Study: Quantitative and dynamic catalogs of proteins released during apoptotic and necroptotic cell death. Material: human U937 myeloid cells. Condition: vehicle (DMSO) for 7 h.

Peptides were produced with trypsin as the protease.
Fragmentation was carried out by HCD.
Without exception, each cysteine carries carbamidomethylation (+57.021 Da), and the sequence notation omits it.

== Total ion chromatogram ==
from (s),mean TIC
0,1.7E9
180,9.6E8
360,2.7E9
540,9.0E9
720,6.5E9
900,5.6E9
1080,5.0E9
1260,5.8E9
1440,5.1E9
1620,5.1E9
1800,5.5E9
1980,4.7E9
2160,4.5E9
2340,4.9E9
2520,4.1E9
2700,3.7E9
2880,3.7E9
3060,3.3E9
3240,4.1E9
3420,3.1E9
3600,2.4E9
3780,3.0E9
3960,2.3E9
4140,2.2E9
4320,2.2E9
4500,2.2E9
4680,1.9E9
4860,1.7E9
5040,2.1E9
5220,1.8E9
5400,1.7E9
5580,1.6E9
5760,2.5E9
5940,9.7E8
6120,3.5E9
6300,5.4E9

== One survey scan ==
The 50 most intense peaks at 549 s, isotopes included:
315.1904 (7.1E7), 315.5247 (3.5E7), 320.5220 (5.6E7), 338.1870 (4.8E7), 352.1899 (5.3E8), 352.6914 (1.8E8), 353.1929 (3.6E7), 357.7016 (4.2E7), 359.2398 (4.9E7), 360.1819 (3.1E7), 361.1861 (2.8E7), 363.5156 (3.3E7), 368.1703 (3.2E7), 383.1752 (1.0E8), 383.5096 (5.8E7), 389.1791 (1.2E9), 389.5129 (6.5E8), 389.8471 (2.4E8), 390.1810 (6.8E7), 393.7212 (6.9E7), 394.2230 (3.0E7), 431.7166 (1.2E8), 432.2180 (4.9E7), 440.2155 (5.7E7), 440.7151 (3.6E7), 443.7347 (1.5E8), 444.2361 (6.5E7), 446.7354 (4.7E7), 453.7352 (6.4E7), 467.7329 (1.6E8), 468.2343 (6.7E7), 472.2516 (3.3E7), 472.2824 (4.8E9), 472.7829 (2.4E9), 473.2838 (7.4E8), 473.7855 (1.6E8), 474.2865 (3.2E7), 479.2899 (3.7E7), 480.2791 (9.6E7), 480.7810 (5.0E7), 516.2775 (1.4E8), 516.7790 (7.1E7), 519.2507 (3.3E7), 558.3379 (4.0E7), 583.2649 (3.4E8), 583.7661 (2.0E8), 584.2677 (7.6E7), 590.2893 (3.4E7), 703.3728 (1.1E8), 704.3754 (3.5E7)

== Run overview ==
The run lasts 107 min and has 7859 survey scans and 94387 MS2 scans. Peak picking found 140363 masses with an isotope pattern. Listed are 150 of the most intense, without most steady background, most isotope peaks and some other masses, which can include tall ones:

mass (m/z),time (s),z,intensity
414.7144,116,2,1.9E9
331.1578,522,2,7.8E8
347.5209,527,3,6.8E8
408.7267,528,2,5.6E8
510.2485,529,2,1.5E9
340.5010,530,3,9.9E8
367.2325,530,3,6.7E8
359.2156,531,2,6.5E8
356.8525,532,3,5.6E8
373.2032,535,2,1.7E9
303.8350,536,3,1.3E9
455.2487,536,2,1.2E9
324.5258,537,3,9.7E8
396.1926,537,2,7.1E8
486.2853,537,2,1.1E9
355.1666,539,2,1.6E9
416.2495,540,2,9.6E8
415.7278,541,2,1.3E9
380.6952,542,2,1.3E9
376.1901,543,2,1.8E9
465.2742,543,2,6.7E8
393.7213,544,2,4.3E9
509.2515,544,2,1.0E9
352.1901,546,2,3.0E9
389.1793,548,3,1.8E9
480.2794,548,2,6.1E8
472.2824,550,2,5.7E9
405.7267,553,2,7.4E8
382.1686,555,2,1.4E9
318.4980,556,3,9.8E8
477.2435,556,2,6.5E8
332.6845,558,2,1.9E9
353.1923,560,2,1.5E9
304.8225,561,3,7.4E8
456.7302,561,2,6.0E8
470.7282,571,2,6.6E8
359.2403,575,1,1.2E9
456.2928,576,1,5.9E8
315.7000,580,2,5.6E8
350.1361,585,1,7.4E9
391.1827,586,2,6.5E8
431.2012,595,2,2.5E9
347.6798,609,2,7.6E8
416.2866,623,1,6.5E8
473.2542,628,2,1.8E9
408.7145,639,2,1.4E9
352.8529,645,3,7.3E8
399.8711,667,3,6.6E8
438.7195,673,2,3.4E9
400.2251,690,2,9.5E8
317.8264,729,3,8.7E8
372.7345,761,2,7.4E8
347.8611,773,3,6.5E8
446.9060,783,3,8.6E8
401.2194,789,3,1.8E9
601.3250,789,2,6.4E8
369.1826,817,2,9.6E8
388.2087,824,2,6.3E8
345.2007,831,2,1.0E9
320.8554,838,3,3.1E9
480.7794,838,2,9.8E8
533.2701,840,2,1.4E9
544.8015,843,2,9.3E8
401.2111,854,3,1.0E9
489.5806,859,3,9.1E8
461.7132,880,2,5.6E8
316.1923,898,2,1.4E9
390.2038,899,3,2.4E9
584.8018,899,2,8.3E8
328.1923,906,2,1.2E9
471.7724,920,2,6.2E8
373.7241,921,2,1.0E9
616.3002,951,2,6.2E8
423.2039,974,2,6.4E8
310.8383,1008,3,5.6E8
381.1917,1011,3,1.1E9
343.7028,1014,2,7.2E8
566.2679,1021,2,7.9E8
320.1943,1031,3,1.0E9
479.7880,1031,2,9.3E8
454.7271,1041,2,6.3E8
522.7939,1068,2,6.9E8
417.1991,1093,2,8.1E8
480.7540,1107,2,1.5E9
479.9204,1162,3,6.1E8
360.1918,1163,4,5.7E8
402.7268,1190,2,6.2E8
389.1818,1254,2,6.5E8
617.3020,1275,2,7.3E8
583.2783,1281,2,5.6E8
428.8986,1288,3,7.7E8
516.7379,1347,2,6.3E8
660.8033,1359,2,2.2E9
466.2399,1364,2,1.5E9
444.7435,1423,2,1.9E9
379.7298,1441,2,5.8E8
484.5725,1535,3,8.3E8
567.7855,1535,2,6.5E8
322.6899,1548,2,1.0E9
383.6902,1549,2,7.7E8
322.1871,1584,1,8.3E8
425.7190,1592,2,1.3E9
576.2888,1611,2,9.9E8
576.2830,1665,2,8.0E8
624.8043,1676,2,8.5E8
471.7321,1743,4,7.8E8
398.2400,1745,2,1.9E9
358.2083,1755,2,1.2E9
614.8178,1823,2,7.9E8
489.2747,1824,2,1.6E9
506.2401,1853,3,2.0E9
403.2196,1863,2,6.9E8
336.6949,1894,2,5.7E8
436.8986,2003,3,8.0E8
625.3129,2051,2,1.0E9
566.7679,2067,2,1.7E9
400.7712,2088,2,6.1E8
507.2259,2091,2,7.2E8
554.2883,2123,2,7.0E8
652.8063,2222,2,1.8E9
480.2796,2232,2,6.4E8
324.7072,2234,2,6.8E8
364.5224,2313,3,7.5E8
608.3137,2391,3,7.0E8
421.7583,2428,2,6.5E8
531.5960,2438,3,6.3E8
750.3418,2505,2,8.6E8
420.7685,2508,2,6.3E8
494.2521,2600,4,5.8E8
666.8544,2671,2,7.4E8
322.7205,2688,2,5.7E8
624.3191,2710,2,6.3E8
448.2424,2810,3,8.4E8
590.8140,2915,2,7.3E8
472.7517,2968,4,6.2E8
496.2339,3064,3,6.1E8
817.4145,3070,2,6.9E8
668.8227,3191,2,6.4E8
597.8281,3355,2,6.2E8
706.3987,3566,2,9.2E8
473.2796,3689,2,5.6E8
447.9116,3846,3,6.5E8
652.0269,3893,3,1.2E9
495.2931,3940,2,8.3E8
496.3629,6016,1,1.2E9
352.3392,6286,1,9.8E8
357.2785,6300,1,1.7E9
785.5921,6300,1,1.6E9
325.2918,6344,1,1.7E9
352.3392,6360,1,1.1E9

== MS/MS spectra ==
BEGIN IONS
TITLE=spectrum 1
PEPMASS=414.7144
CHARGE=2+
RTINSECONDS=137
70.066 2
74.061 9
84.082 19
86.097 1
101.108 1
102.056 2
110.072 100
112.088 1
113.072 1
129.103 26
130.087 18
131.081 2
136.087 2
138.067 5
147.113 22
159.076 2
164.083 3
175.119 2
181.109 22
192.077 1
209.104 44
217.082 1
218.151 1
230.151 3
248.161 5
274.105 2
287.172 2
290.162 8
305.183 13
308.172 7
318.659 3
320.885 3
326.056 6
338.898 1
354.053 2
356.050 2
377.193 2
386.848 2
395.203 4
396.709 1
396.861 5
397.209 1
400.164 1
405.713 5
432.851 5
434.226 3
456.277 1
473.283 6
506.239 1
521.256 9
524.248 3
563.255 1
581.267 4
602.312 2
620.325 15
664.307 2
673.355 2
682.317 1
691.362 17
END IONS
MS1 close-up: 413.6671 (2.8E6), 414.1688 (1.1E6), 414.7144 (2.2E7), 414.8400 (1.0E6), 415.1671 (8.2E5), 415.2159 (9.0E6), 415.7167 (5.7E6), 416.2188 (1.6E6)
Fragment annotation:
147.113 y(1)+
248.161 y(2)+
305.183 y(3)+
434.226 y(4)+
521.256 y(5)+
620.325 y(6)+
691.362 y(7)+
209.104 b(2)+
308.172 b(3)+
395.203 b(4)+
524.248 b(5)+
581.267 b(6)+
682.317 b(7)+
129.103 y(1)-H2O+
130.087 y(1)-NH3+
230.151 y(2)-H2O+
287.172 y(3)-H2O+
602.312 y(6)-H2O+
673.355 y(7)-H2O+
290.162 b(3)-H2O+
377.193 b(4)-H2O+
506.239 b(5)-H2O+
563.255 b(6)-H2O+
664.307 b(7)-H2O+
181.109 a(2)+
405.713 parent-H2O++
131.081 int(GT-CO)
159.076 int(GT)
217.082 int(SE)
274.105 int(SEG)
74.061 Imm-T
84.082 Imm-K-NH3
101.108 Imm-K
102.056 Imm-E
110.072 Imm-H
Possible sequences:
- HAVSEGTK [high]
From: Histone H2B type 1-J (H2BC11, P06899) (or a close relative)

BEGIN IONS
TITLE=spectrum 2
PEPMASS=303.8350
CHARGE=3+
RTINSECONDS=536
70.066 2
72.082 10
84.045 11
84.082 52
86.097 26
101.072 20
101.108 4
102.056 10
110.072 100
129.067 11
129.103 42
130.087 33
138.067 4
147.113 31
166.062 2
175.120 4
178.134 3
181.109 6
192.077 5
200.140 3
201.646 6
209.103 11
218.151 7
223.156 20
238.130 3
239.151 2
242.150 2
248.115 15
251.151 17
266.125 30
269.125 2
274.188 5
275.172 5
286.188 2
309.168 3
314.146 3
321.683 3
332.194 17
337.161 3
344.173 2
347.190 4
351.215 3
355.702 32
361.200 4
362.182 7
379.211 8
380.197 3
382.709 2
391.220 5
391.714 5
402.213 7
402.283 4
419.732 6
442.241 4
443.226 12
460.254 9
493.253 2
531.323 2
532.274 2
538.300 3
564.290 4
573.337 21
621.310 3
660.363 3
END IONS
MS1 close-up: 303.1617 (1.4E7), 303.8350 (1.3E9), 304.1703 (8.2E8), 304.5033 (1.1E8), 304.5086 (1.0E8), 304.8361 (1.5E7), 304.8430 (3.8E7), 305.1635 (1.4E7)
Fragment annotation:
147.113 y(1)+
218.151 y(2)+
275.172 y(3)+
332.194 y(4)+
460.254 y(5)+
573.337 y(6)+
355.702 y(7)++
391.220 y(8)++
419.732 y(9)++
129.067 b(2)+
337.161 b(4)+
129.103 y(1)-H2O+
130.087 y(1)-NH3+
200.140 y(2)-H2O+
443.226 y(5)-NH3+
347.190 y(7)-NH3++
382.709 y(8)-NH3++
101.072 a(2)+
309.168 a(4)+
181.109 int(AH-CO)
209.103 int(AH)
223.156 int(HL-CO)
242.150 int(LQ)
251.151 int(HL)
266.125 int(GAH)
314.146 int(QGGA)
379.211 int(HLQ)
84.045 Imm-Q-NH3
84.082 Imm-K-NH3
86.097 Imm-L/I
101.108 Imm-K
110.072 Imm-H
Possible sequences:
- AGAHLQGGAK [high]
From: Glyceraldehyde-3-phosphate dehydrogenase (GAPDH, P04406)

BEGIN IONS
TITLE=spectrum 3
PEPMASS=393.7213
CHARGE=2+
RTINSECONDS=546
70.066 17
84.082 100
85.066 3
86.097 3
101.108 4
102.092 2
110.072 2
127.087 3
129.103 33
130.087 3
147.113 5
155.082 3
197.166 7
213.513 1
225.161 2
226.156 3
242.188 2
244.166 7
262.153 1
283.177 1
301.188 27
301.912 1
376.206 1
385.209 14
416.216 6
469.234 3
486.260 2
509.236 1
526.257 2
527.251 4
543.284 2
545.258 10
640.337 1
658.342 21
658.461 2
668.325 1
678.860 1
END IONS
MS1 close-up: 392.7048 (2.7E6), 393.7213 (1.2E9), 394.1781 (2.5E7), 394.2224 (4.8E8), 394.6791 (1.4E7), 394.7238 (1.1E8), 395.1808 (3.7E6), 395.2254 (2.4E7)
Fragment annotation:
147.113 y(1)+
244.166 y(2)+
301.188 y(3)+
416.216 y(4)+
545.258 y(5)+
658.342 y(6)+
242.188 b(2)+
486.260 b(4)+
543.284 b(5)+
640.337 b(6)+
129.103 y(1)-H2O+
130.087 y(1)-NH3+
226.156 y(2)-H2O+
283.177 y(3)-H2O+
527.251 y(5)-H2O+
225.161 b(2)-NH3+
469.234 b(4)-NH3+
526.257 b(5)-NH3+
101.108 a(1)+
385.209 parent-NH3++
127.087 int(GP-CO)
155.082 int(GP)
70.066 Imm-P
84.082 Imm-K-NH3
86.097 Imm-L/I
Possible sequences:
- KLEDGPK [high]
From: Elongation factor 1-alpha 1 (EEF1A1, P68104) (or a close relative)

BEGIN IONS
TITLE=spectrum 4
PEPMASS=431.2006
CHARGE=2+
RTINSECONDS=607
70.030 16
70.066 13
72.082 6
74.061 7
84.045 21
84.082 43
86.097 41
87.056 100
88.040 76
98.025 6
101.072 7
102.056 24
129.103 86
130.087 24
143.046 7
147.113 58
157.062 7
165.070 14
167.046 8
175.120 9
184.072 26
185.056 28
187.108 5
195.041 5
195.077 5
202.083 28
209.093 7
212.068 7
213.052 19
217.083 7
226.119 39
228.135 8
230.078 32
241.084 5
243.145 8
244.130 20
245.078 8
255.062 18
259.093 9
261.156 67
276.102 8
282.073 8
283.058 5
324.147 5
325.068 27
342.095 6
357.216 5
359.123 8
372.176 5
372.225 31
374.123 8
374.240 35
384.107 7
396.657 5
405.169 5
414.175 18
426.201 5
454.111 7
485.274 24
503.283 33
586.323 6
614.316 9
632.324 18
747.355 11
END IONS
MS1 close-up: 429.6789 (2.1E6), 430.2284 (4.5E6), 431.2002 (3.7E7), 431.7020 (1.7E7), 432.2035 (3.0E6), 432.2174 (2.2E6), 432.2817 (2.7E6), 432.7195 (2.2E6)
Fragment annotation:
147.113 y(1)+
261.156 y(2)+
374.240 y(3)+
503.283 y(4)+
632.324 y(5)+
747.355 y(6)+
230.078 b(2)+
359.123 b(3)+
129.103 y(1)-H2O+
130.087 y(1)-NH3+
243.145 y(2)-H2O+
244.130 y(2)-NH3+
357.216 y(3)-NH3+
485.274 y(4)-H2O+
614.316 y(5)-H2O+
212.068 b(2)-H2O+
213.052 b(2)-NH3+
342.095 b(3)-NH3+
87.056 a(1)+
202.083 a(2)+
217.083 int(DE-CO)
228.135 int(LN)
241.084 int(EE-H2O)
245.078 int(DE)
259.093 int(EE)
372.176 int(EEL)
374.123 int(DEE)
84.045 Imm-E-H2O
84.082 Imm-K-NH3
86.097 Imm-L/I
88.040 Imm-D
102.056 Imm-E
Possible sequences:
- NDEELNK [high]
From: Histone H2A type 1-D (H2AC7, P20671) (or a close relative)

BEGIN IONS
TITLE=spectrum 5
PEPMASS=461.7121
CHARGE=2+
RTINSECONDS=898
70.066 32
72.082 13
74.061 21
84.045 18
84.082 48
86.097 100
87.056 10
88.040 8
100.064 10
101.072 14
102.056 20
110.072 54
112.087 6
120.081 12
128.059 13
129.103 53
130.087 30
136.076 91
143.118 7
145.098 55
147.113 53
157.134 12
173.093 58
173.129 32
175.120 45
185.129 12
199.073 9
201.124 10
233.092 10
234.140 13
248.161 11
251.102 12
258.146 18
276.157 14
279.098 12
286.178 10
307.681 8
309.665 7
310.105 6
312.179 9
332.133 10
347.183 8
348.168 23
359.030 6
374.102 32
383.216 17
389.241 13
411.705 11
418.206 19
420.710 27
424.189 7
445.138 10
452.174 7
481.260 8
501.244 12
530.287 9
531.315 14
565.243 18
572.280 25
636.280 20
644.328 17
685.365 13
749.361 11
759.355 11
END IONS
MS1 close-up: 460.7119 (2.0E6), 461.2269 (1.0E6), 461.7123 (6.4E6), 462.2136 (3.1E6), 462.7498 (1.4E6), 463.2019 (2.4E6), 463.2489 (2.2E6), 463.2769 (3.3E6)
Fragment annotation:
175.120 y(1)+
312.179 y(2)+
383.216 y(3)+
530.287 y(4)+
644.328 y(5)+
759.355 y(6)+
279.098 b(2)+
251.102 a(2)+
87.056 Imm-N
88.040 Imm-D
110.072 Imm-H
112.087 Imm-R-NH3
120.081 Imm-F
136.076 Imm-Y
Possible sequences:
- YDNFAHR [high]
From: Protein NipSnap homolog 3A (NIPSNAP3A, Q9UFN0) (or a close relative)

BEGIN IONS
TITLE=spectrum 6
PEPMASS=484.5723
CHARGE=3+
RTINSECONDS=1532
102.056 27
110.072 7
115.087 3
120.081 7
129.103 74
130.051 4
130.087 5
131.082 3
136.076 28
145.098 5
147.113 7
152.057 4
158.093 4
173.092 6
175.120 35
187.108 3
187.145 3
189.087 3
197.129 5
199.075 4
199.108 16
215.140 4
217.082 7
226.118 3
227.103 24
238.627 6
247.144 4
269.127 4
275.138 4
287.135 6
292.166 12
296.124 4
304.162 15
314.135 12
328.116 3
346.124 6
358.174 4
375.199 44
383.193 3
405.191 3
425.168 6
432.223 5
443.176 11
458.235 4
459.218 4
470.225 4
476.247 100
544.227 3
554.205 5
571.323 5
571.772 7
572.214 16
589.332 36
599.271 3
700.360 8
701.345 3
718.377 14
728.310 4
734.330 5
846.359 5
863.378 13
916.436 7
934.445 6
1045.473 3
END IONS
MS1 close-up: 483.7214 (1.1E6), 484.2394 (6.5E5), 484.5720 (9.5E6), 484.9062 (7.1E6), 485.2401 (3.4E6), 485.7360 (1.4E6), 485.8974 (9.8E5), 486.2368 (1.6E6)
Fragment annotation:
175.120 y(1)+
304.162 y(2)+
375.199 y(3)+
476.247 y(4)+
238.627 y(4)++
589.332 y(5)+
718.377 y(6)+
934.445 y(8)+
292.166 b(2)+
734.330 b(6)+
863.378 b(7)+
158.093 y(1)-NH3+
287.135 y(2)-NH3+
358.174 y(3)-NH3+
458.235 y(4)-H2O+
459.218 y(4)-NH3+
571.323 y(5)-H2O+
700.360 y(6)-H2O+
701.345 y(6)-NH3+
916.436 y(8)-H2O+
1045.473 y(9)-H2O+
571.772 y(10)-H2O++
275.138 b(2)-NH3+
846.359 b(7)-NH3+
145.098 int(TA-CO)
173.092 int(TA)
187.145 int(LT-CO)
189.087 int(ES-CO)
197.129 int(LT-H2O)
199.108 int(PE-CO)
215.140 int(LT)
217.082 int(ES)
227.103 int(PE)
296.124 int(PES-H2O)
314.135 int(PES)
328.116 int(ESE-H2O)
346.124 int(ESE)
443.176 int(PESE)
102.056 Imm-E
136.076 Imm-Y
Possible sequences:
- YKPESEELTAER [fairly high]
- KYPESEELTAER [very low]
These differ by one swap of neighbours.
From: Protein disulfide-isomerase (P4HB, P07237)

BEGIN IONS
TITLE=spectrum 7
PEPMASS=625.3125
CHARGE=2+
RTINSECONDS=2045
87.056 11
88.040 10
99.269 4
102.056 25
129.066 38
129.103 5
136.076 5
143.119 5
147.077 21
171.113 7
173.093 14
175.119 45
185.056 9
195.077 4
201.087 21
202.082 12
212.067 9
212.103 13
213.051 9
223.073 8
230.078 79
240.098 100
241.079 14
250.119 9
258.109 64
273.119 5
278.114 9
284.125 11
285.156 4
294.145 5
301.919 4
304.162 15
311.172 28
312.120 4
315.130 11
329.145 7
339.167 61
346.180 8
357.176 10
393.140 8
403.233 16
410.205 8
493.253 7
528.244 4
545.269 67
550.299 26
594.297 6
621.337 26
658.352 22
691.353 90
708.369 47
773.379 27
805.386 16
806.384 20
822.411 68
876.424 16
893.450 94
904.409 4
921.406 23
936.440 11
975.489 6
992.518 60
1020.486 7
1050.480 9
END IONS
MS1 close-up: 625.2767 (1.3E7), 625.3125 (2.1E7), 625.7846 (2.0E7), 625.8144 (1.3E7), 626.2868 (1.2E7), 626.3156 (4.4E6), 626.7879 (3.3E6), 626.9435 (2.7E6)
Fragment annotation:
175.119 y(1)+
304.162 y(2)+
403.233 y(3)+
550.299 y(4)+
621.337 y(5)+
311.172 y(5)++
708.369 y(6)+
822.411 y(7)+
893.450 y(8)+
992.518 y(9)+
258.109 b(2)+
357.176 b(3)+
805.386 y(7)-NH3+
876.424 y(8)-NH3+
975.489 y(9)-NH3+
240.098 b(2)-H2O+
241.079 b(2)-NH3+
339.167 b(3)-H2O+
410.205 b(4)-H2O+
102.056 a(1)+
143.119 int(VA-CO)
171.113 int(VA)
202.082 int(NS)
273.119 int(ANS)
285.156 int(VAN)
87.056 Imm-N
Possible sequences:
- EQVANSAFVER [high]
From: Heat shock protein HSP 90-beta (HSP90AB1, P08238) (or a close relative)
Another precursor seems to contribute: AENYDIPSADR (2+), giving b(2)+ 201.087, b(3)+ 315.130, y(5)+ 545.269, y(6)+ 658.352, y(7)+ 773.379, y(8)+ 936.440

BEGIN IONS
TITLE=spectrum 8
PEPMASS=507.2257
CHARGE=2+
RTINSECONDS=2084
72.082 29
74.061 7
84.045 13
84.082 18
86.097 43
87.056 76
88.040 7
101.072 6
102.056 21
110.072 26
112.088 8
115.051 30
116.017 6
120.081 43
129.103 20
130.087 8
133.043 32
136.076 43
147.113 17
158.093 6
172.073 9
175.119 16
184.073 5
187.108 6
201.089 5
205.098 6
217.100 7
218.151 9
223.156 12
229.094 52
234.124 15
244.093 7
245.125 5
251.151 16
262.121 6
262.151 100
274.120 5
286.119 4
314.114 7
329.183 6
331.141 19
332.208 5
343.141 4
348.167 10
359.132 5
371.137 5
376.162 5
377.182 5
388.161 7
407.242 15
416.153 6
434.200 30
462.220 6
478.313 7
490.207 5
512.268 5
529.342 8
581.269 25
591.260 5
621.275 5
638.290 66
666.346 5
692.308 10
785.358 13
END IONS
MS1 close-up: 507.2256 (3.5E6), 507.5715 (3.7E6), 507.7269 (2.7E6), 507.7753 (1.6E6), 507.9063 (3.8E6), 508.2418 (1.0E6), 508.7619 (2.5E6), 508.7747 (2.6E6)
Fragment annotation:
175.119 y(1)+
262.151 y(2)+
377.182 y(3)+
434.200 y(4)+
581.269 y(5)+
638.290 y(6)+
785.358 y(7)+
115.051 b(2)+
229.094 b(3)+
376.162 b(4)+
158.093 y(1)-NH3+
245.125 y(2)-NH3+
359.132 b(4)-NH3+
416.153 b(5)-NH3+
87.056 a(2)+
348.167 a(4)+
172.073 int(GN)
205.098 int(FG)
234.124 int(NF-CO)
262.121 int(NF)
88.040 Imm-D
112.088 Imm-R-NH3
120.081 Imm-F
Possible sequences:
- GGNFGFGDSR [high]
From: Heterogeneous nuclear ribonucleoproteins A2/B1 (HNRNPA2B1, P22626)

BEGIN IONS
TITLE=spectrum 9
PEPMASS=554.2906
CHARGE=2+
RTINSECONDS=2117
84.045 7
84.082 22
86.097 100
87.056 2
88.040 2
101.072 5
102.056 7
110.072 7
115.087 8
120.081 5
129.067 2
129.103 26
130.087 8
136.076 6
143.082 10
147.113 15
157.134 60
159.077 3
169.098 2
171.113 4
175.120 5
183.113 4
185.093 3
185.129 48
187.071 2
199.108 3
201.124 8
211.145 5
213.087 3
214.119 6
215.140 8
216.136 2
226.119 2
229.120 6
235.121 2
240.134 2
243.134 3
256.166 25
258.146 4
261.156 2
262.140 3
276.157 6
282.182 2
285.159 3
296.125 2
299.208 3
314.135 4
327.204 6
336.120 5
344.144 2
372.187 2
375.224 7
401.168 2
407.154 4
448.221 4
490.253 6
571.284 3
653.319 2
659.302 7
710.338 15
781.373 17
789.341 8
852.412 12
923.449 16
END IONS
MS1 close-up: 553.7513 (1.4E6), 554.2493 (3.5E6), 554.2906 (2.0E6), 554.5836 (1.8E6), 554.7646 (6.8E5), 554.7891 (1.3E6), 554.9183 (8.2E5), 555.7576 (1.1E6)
Fragment annotation:
147.113 y(1)+
276.157 y(2)+
375.224 y(3)+
490.253 y(4)+
653.319 y(5)+
710.338 y(6)+
781.373 y(7)+
852.412 y(8)+
923.449 y(9)+
185.129 b(2)+
256.166 b(3)+
327.204 b(4)+
129.103 y(1)-H2O+
130.087 y(1)-NH3+
258.146 y(2)-H2O+
157.134 a(2)+
299.208 a(4)+
101.072 int(AG-CO)
115.087 int(AA-CO)
129.067 int(AG)
143.082 int(AA)
201.124 int(VE-CO)
214.119 int(AAA)
229.120 int(VE)
336.120 int(GYD)
344.144 int(DVE)
407.154 int(AGYD)
84.045 Imm-E-H2O
84.082 Imm-K-NH3
86.097 Imm-L/I
88.040 Imm-D
102.056 Imm-E
136.076 Imm-Y
Possible sequences:
- ALAAAGYDVEK [fairly high]
From: Histone H1.2 (H1-2, P16403) (or a close relative)

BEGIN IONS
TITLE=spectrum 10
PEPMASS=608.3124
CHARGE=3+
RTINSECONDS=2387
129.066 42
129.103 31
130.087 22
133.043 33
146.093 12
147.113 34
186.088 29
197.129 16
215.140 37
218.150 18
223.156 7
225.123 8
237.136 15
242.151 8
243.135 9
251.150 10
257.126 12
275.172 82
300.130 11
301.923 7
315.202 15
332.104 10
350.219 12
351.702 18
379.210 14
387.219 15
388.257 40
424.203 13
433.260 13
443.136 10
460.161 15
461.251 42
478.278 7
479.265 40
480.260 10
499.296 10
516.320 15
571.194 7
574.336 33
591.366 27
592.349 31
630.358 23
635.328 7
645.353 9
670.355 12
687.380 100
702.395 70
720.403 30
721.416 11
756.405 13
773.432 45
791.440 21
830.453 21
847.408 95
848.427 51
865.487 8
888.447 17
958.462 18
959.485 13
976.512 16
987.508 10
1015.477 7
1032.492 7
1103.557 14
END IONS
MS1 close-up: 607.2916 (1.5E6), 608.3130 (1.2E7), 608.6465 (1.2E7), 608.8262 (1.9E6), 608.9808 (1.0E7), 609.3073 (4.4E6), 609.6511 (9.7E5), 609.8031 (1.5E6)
Fragment annotation:
147.113 y(1)+
218.150 y(2)+
275.172 y(3)+
388.257 y(4)+
516.320 y(5)+
630.358 y(6)+
687.380 y(7)+
847.408 y(8)+
424.203 y(8)++
1032.492 y(10)+
243.135 b(2)+
479.265 b(4)+
592.349 b(5)+
720.403 b(6)+
791.440 b(7)+
976.512 b(9)+
129.103 y(1)-H2O+
130.087 y(1)-NH3+
499.296 y(5)-NH3+
670.355 y(7)-NH3+
1015.477 y(10)-NH3+
225.123 b(2)-H2O+
461.251 b(4)-H2O+
574.336 b(5)-H2O+
702.395 b(6)-H2O+
351.702 b(6)-H2O++
773.432 b(7)-H2O+
387.219 b(7)-H2O++
830.453 b(8)-H2O+
959.485 b(9)-NH3+
480.260 b(9)-NH3++
215.140 a(2)+
129.066 int(AG)
186.088 int(GQ)
223.156 int(HI-CO)
237.136 int(VH)
242.151 int(IQ)
251.150 int(HI)
257.126 int(QAG)
300.130 int(GNQ)
332.104 int(CGN)
350.219 int(IVH)
379.210 int(HIQ)
460.161 int(QCGN)
478.278 int(VHIQ)
133.043 Imm-C(cam)
Possible sequences:
- EIVHIQAGQCGNQIGAK [low]
- EIVHLQAGQCGNQIGAK [low]
I/L variants: identical fragment masses.
From: Tubulin beta chain (TUBB, P07437) (or a close relative)

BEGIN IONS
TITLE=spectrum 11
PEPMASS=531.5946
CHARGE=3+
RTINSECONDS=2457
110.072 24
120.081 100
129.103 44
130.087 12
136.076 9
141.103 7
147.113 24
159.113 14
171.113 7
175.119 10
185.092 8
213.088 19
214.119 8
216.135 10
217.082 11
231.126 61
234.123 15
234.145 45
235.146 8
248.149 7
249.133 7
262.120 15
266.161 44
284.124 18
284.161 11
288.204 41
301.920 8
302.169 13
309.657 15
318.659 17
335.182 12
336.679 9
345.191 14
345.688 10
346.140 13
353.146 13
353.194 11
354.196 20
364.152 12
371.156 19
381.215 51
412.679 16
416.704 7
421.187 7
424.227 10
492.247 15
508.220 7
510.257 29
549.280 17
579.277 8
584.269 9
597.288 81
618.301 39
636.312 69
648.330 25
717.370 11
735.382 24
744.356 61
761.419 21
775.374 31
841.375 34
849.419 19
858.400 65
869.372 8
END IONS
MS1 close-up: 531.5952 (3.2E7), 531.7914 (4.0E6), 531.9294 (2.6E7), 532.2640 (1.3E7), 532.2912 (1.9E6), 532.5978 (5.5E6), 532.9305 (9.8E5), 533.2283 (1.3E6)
Fragment annotation:
147.113 y(1)+
234.145 y(2)+
381.215 y(3)+
510.257 y(4)+
597.288 y(5)+
744.356 y(6)+
858.400 y(7)+
266.161 b(2)+
549.280 b(5)+
636.312 b(6)+
318.659 b(6)++
735.382 b(7)+
849.419 b(8)+
129.103 y(1)-H2O+
130.087 y(1)-NH3+
216.135 y(2)-H2O+
492.247 y(4)-H2O+
579.277 y(5)-H2O+
841.375 y(7)-NH3+
421.187 y(7)-NH3++
248.149 b(2)-H2O+
249.133 b(2)-NH3+
618.301 b(6)-H2O+
309.657 b(6)-H2O++
717.370 b(7)-H2O+
416.704 b(8)-NH3++
185.092 int(PD-CO)
213.088 int(PD)
214.119 int(VN)
217.082 int(SE)
234.123 int(NF-CO)
262.120 int(NF)
284.124 int(PDA)
346.140 int(FSE-H2O)
364.152 int(FSE)
371.156 int(PDAS)
584.269 int(PDASVN)
110.072 Imm-H
120.081 Imm-F
Possible sequences:
- KHPDASVNFSEFSK [high]
From: High mobility group protein B1 (HMGB1, P09429)

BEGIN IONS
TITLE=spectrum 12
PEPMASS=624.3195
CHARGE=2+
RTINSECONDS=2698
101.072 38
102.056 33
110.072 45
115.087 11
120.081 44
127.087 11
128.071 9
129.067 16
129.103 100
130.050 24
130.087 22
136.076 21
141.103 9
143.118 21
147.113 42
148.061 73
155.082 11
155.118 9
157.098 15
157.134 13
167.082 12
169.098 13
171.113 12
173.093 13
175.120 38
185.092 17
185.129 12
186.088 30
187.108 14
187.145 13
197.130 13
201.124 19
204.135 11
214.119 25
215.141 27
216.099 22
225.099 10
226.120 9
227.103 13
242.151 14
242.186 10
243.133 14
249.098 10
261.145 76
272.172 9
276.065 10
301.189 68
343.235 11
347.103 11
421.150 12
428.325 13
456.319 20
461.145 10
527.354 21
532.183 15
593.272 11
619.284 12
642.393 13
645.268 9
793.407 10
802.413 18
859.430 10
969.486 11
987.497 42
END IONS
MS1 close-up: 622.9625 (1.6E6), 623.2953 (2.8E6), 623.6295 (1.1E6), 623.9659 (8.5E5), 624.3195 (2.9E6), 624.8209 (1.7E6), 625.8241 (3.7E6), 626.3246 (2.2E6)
Fragment annotation:
148.061 y(1)+
261.145 y(2)+
242.186 b(2)+
343.235 b(3)+
456.319 b(4)+
527.354 b(5)+
802.413 b(7)+
859.430 b(8)+
987.497 b(9)+
130.050 y(1)-H2O+
243.133 y(2)-H2O+
969.486 b(9)-H2O+
428.325 a(4)+
347.103 int(ADC)
461.145 int(DCGQ)
101.072 Imm-Q
102.056 Imm-E
Possible sequences:
- KITIADCGQLE [high]
From: Peptidyl-prolyl cis-trans isomerase A (PPIA, P62937)

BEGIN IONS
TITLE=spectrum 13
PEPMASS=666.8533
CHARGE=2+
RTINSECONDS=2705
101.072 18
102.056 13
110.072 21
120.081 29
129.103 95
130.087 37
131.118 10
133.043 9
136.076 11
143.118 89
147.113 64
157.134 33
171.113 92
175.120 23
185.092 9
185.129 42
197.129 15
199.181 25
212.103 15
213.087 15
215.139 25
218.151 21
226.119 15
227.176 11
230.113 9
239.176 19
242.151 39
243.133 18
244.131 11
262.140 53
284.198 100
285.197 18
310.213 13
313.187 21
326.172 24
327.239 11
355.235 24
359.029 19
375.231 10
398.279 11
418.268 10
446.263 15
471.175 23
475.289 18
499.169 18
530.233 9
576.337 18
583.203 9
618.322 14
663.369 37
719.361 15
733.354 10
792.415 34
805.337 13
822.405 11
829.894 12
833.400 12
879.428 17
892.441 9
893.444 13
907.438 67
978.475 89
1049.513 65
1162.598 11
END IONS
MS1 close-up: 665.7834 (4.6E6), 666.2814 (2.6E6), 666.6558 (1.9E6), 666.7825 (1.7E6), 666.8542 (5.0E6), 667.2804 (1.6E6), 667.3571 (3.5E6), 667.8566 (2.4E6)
Fragment annotation:
147.113 y(1)+
218.151 y(2)+
418.268 y(4)+
475.289 y(5)+
576.337 y(6)+
663.369 y(7)+
792.415 y(8)+
907.438 y(9)+
978.475 y(10)+
1049.513 y(11)+
1162.598 y(12)+
171.113 b(2)+
284.198 b(3)+
355.235 b(4)+
129.103 y(1)-H2O+
130.087 y(1)-NH3+
143.118 a(2)+
327.239 a(4)+
157.134 int(LA-CO)
185.129 int(LA)
199.181 int(IL-CO)
227.176 int(IL)
102.056 Imm-E
Possible sequences:
- GILAADESTGSIAK [high]
From: Fructose-bisphosphate aldolase A (ALDOA, P04075)

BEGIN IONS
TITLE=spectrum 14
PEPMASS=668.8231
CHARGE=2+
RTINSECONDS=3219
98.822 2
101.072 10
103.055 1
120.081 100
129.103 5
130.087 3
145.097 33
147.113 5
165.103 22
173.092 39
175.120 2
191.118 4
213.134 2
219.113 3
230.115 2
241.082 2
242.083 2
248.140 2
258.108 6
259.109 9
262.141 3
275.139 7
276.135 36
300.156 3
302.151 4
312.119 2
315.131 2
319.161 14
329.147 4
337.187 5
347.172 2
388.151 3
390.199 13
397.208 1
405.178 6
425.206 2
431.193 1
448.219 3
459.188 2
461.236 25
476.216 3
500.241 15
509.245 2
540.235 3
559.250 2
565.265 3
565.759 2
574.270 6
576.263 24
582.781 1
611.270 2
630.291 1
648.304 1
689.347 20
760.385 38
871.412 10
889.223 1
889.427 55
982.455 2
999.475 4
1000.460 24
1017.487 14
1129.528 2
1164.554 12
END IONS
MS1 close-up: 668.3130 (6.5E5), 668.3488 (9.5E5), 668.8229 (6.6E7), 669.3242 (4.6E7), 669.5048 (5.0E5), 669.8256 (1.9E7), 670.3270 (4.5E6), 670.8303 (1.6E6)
Fragment annotation:
147.113 y(1)+
262.141 y(2)+
319.161 y(3)+
390.199 y(4)+
461.236 y(5)+
576.263 y(6)+
689.347 y(7)+
760.385 y(8)+
889.427 y(9)+
1017.487 y(10)+
509.245 y(10)++
1164.554 y(11)+
582.781 y(11)++
173.092 b(2)+
448.219 b(4)+
648.304 b(6)+
129.103 y(1)-H2O+
130.087 y(1)-NH3+
871.412 y(9)-H2O+
999.475 y(10)-H2O+
500.241 y(10)-H2O++
574.270 y(11)-NH3++
302.151 b(3)-H2O+
431.193 b(4)-NH3+
559.250 b(5)-H2O+
630.291 b(6)-H2O+
145.097 a(2)+
191.118 int(AF-CO)
219.113 int(AF)
230.115 int(QE-CO)
248.140 int(FQ-CO)
258.108 int(QE)
276.135 int(FQ)
300.156 int(ALD)
315.131 int(DAAG)
329.147 int(QEA)
347.172 int(AFQ)
405.178 int(FQE)
476.216 int(AFQE)
101.072 Imm-Q
120.081 Imm-F
Possible sequences:
- TAFQEALDAAGDK [high]
From: Thioredoxin (TXN, P10599)

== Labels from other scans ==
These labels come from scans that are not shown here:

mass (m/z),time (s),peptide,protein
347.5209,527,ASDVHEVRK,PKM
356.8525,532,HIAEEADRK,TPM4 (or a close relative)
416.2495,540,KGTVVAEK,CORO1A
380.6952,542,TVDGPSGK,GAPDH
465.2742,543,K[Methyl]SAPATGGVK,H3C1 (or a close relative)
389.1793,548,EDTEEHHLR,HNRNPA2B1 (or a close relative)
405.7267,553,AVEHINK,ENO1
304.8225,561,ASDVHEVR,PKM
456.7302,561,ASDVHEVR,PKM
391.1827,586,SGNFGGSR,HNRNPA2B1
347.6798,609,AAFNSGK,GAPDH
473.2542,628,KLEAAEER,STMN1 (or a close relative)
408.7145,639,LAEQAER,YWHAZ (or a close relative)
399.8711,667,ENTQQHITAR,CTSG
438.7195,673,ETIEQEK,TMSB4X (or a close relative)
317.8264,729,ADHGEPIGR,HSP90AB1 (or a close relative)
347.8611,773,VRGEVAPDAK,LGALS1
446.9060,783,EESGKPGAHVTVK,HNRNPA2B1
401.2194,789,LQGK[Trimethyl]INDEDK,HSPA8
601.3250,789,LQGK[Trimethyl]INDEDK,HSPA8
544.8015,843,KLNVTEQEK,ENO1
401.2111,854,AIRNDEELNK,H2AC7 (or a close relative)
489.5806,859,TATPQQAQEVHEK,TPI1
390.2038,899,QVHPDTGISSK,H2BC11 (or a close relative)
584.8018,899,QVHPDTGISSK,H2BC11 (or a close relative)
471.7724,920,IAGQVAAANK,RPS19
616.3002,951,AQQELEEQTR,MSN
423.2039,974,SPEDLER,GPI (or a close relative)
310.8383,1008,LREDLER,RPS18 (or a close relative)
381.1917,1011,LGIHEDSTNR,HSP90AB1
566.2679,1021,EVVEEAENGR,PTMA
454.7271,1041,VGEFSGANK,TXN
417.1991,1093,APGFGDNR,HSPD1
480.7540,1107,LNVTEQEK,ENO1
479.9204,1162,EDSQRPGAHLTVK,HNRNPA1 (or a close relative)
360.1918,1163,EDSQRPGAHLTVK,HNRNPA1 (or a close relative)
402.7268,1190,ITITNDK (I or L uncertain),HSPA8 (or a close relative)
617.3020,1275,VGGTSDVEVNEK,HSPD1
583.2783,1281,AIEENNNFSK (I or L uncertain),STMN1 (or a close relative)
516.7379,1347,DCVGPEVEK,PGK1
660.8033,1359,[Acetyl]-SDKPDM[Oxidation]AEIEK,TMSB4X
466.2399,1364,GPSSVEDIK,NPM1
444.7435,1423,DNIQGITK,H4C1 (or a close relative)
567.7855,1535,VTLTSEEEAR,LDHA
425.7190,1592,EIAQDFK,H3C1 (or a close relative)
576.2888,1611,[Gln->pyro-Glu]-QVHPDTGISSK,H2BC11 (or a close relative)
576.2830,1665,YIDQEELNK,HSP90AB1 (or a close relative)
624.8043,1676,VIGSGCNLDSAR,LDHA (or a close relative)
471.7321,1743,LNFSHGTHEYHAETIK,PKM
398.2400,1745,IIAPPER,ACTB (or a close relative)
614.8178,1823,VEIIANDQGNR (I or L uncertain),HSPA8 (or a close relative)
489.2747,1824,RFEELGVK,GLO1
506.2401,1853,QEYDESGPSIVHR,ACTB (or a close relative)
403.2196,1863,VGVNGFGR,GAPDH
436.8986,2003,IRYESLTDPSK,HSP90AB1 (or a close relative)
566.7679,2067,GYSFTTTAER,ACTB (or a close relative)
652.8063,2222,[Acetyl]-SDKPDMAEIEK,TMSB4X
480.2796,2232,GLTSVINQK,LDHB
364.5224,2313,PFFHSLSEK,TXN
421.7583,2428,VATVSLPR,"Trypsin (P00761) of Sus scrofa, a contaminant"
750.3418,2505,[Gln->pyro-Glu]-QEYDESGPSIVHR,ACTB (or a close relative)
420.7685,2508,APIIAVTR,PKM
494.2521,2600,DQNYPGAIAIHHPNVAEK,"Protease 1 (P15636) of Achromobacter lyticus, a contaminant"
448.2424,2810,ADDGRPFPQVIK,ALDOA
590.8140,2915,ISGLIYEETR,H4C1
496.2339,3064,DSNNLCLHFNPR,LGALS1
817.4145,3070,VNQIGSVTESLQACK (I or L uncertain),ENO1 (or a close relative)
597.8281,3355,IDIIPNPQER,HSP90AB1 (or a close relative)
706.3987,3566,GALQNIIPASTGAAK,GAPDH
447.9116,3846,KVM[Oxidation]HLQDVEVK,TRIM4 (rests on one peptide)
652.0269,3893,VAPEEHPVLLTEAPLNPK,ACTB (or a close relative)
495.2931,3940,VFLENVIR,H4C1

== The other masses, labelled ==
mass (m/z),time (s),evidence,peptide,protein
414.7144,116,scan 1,HAVSEGTK,H2BC11 (or a close relative)
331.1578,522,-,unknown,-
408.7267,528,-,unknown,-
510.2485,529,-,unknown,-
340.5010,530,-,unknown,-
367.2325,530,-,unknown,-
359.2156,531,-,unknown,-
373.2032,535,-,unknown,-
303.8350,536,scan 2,AGAHLQGGAK,GAPDH
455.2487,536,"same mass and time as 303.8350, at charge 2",AGAHLQGGAK,GAPDH
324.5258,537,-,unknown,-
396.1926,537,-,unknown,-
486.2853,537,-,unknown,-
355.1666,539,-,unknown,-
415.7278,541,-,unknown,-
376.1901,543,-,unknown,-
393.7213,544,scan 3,KLEDGPK,EEF1A1 (or a close relative)
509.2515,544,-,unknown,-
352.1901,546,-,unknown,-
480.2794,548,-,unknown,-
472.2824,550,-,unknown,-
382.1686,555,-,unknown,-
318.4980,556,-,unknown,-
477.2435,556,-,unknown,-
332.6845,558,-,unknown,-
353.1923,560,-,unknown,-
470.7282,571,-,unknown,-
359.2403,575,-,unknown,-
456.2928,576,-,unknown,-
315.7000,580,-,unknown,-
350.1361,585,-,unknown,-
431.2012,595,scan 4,NDEELNK,H2AC7 (or a close relative)
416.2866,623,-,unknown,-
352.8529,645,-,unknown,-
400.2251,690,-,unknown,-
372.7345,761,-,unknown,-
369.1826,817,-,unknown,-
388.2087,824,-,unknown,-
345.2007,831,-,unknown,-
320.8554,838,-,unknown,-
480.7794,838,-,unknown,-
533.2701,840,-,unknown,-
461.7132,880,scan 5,YDNFAHR,NIPSNAP3A (or a close relative)
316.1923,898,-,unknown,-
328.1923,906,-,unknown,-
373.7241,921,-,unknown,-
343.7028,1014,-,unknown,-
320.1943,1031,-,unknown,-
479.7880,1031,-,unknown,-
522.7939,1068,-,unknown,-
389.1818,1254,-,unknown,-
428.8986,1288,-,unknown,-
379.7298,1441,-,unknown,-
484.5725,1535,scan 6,YKPESEELTAER,P4HB
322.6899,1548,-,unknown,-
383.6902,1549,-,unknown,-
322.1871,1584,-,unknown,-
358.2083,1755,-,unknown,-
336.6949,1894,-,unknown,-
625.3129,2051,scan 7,EQVANSAFVER,HSP90AB1 (or a close relative)
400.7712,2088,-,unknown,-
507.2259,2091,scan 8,GGNFGFGDSR,HNRNPA2B1
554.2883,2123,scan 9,ALAAAGYDVEK,H1-2 (or a close relative)
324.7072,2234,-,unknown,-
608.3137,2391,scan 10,EIVHIQAGQCGNQIGAK (I or L uncertain),TUBB (or a close relative)
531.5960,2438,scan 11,KHPDASVNFSEFSK,HMGB1
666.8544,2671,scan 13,GILAADESTGSIAK,ALDOA
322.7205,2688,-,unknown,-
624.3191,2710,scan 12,KITIADCGQLE,PPIA
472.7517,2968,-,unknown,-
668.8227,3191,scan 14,TAFQEALDAAGDK,TXN
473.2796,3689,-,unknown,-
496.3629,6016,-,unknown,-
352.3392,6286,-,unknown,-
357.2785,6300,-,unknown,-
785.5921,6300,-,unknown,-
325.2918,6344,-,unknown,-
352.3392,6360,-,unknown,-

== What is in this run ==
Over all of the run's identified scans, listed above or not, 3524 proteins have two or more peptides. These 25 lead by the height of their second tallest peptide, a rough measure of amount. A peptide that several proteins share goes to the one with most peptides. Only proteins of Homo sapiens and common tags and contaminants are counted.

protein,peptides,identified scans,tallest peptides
"Histone H2A type 1-D (H2AC7, P20671) (or a close relative)",22,61,3.0E9 2.5E9 1.0E9
"Actin, cytoplasmic 1 (ACTB, P60709)",77,459,3.8E9 2.3E9 2.0E9
"Thymosin beta-4 (TMSB4X, P62328)",6,63,3.4E9 2.2E9 7.8E7
"Histone H2B type 1-J (H2BC11, P06899) (or a close relative)",27,135,2.4E9 1.9E9 1.8E9
"Alpha-enolase (ENO1, P06733)",52,243,1.5E9 1.4E9 9.3E8
"Glyceraldehyde-3-phosphate dehydrogenase (GAPDH, P04406)",47,192,1.3E9 1.3E9 9.2E8
"Histone H3.1 (H3C1, P68431)",20,57,5.7E9 1.3E9 5.1E8
"Histone H1.2 (H1-2, P16403)",13,23,1.4E9 1.3E9 7.0E8
"Heat shock protein HSP 90-beta (HSP90AB1, P08238)",86,345,1.2E9 1.1E9 1.0E9
"Heterogeneous nuclear ribonucleoproteins A2/B1 (HNRNPA2B1, P22626)",38,182,1.8E9 8.6E8 7.2E8
"Elongation factor 1-alpha 1 (EEF1A1, P68104) (or a close relative)",45,206,4.3E9 8.5E8 4.2E8
"Fructose-bisphosphate aldolase A (ALDOA, P04075)",39,128,1.1E9 8.4E8 7.4E8
"Histone H4 (H4C1, P62805)",20,83,1.9E9 8.3E8 7.3E8
"Pyruvate kinase PKM (PKM, P14618)",65,270,7.8E8 7.4E8 6.8E8
"60 kDa heat shock protein, mitochondrial (HSPD1, P10809)",56,165,8.1E8 7.3E8 4.2E8
"Tubulin beta chain (TUBB, P07437)",50,343,1.4E9 7.0E8 2.2E8
"L-lactate dehydrogenase A chain (LDHA, P00338)",23,62,8.5E8 6.5E8 1.7E8
"Heat shock cognate 71 kDa protein (HSPA8, P11142)",66,262,7.9E8 6.4E8 6.2E8
"Thioredoxin (TXN, P10599)",9,39,7.5E8 6.4E8 6.3E8
"Galectin-1 (LGALS1, P09382)",15,29,6.5E8 6.1E8 5.1E8
"Stathmin (STMN1, P16949)",15,27,1.8E9 5.6E8 5.2E8
"Moesin (MSN, P26038)",57,146,6.2E8 5.2E8 3.3E8
"Deoxyuridine 5'-triphosphate nucleotidohydrolase, mitochondrial (DUT, P33316)",10,17,5.2E8 4.9E8 2.2E8
"Elongation factor 2 (EEF2, P13639)",65,297,6.0E8 4.8E8 1.9E8
"Large ribosomal subunit protein eL15 (RPL15, P61313)",11,16,4.9E8 4.8E8 1.7E8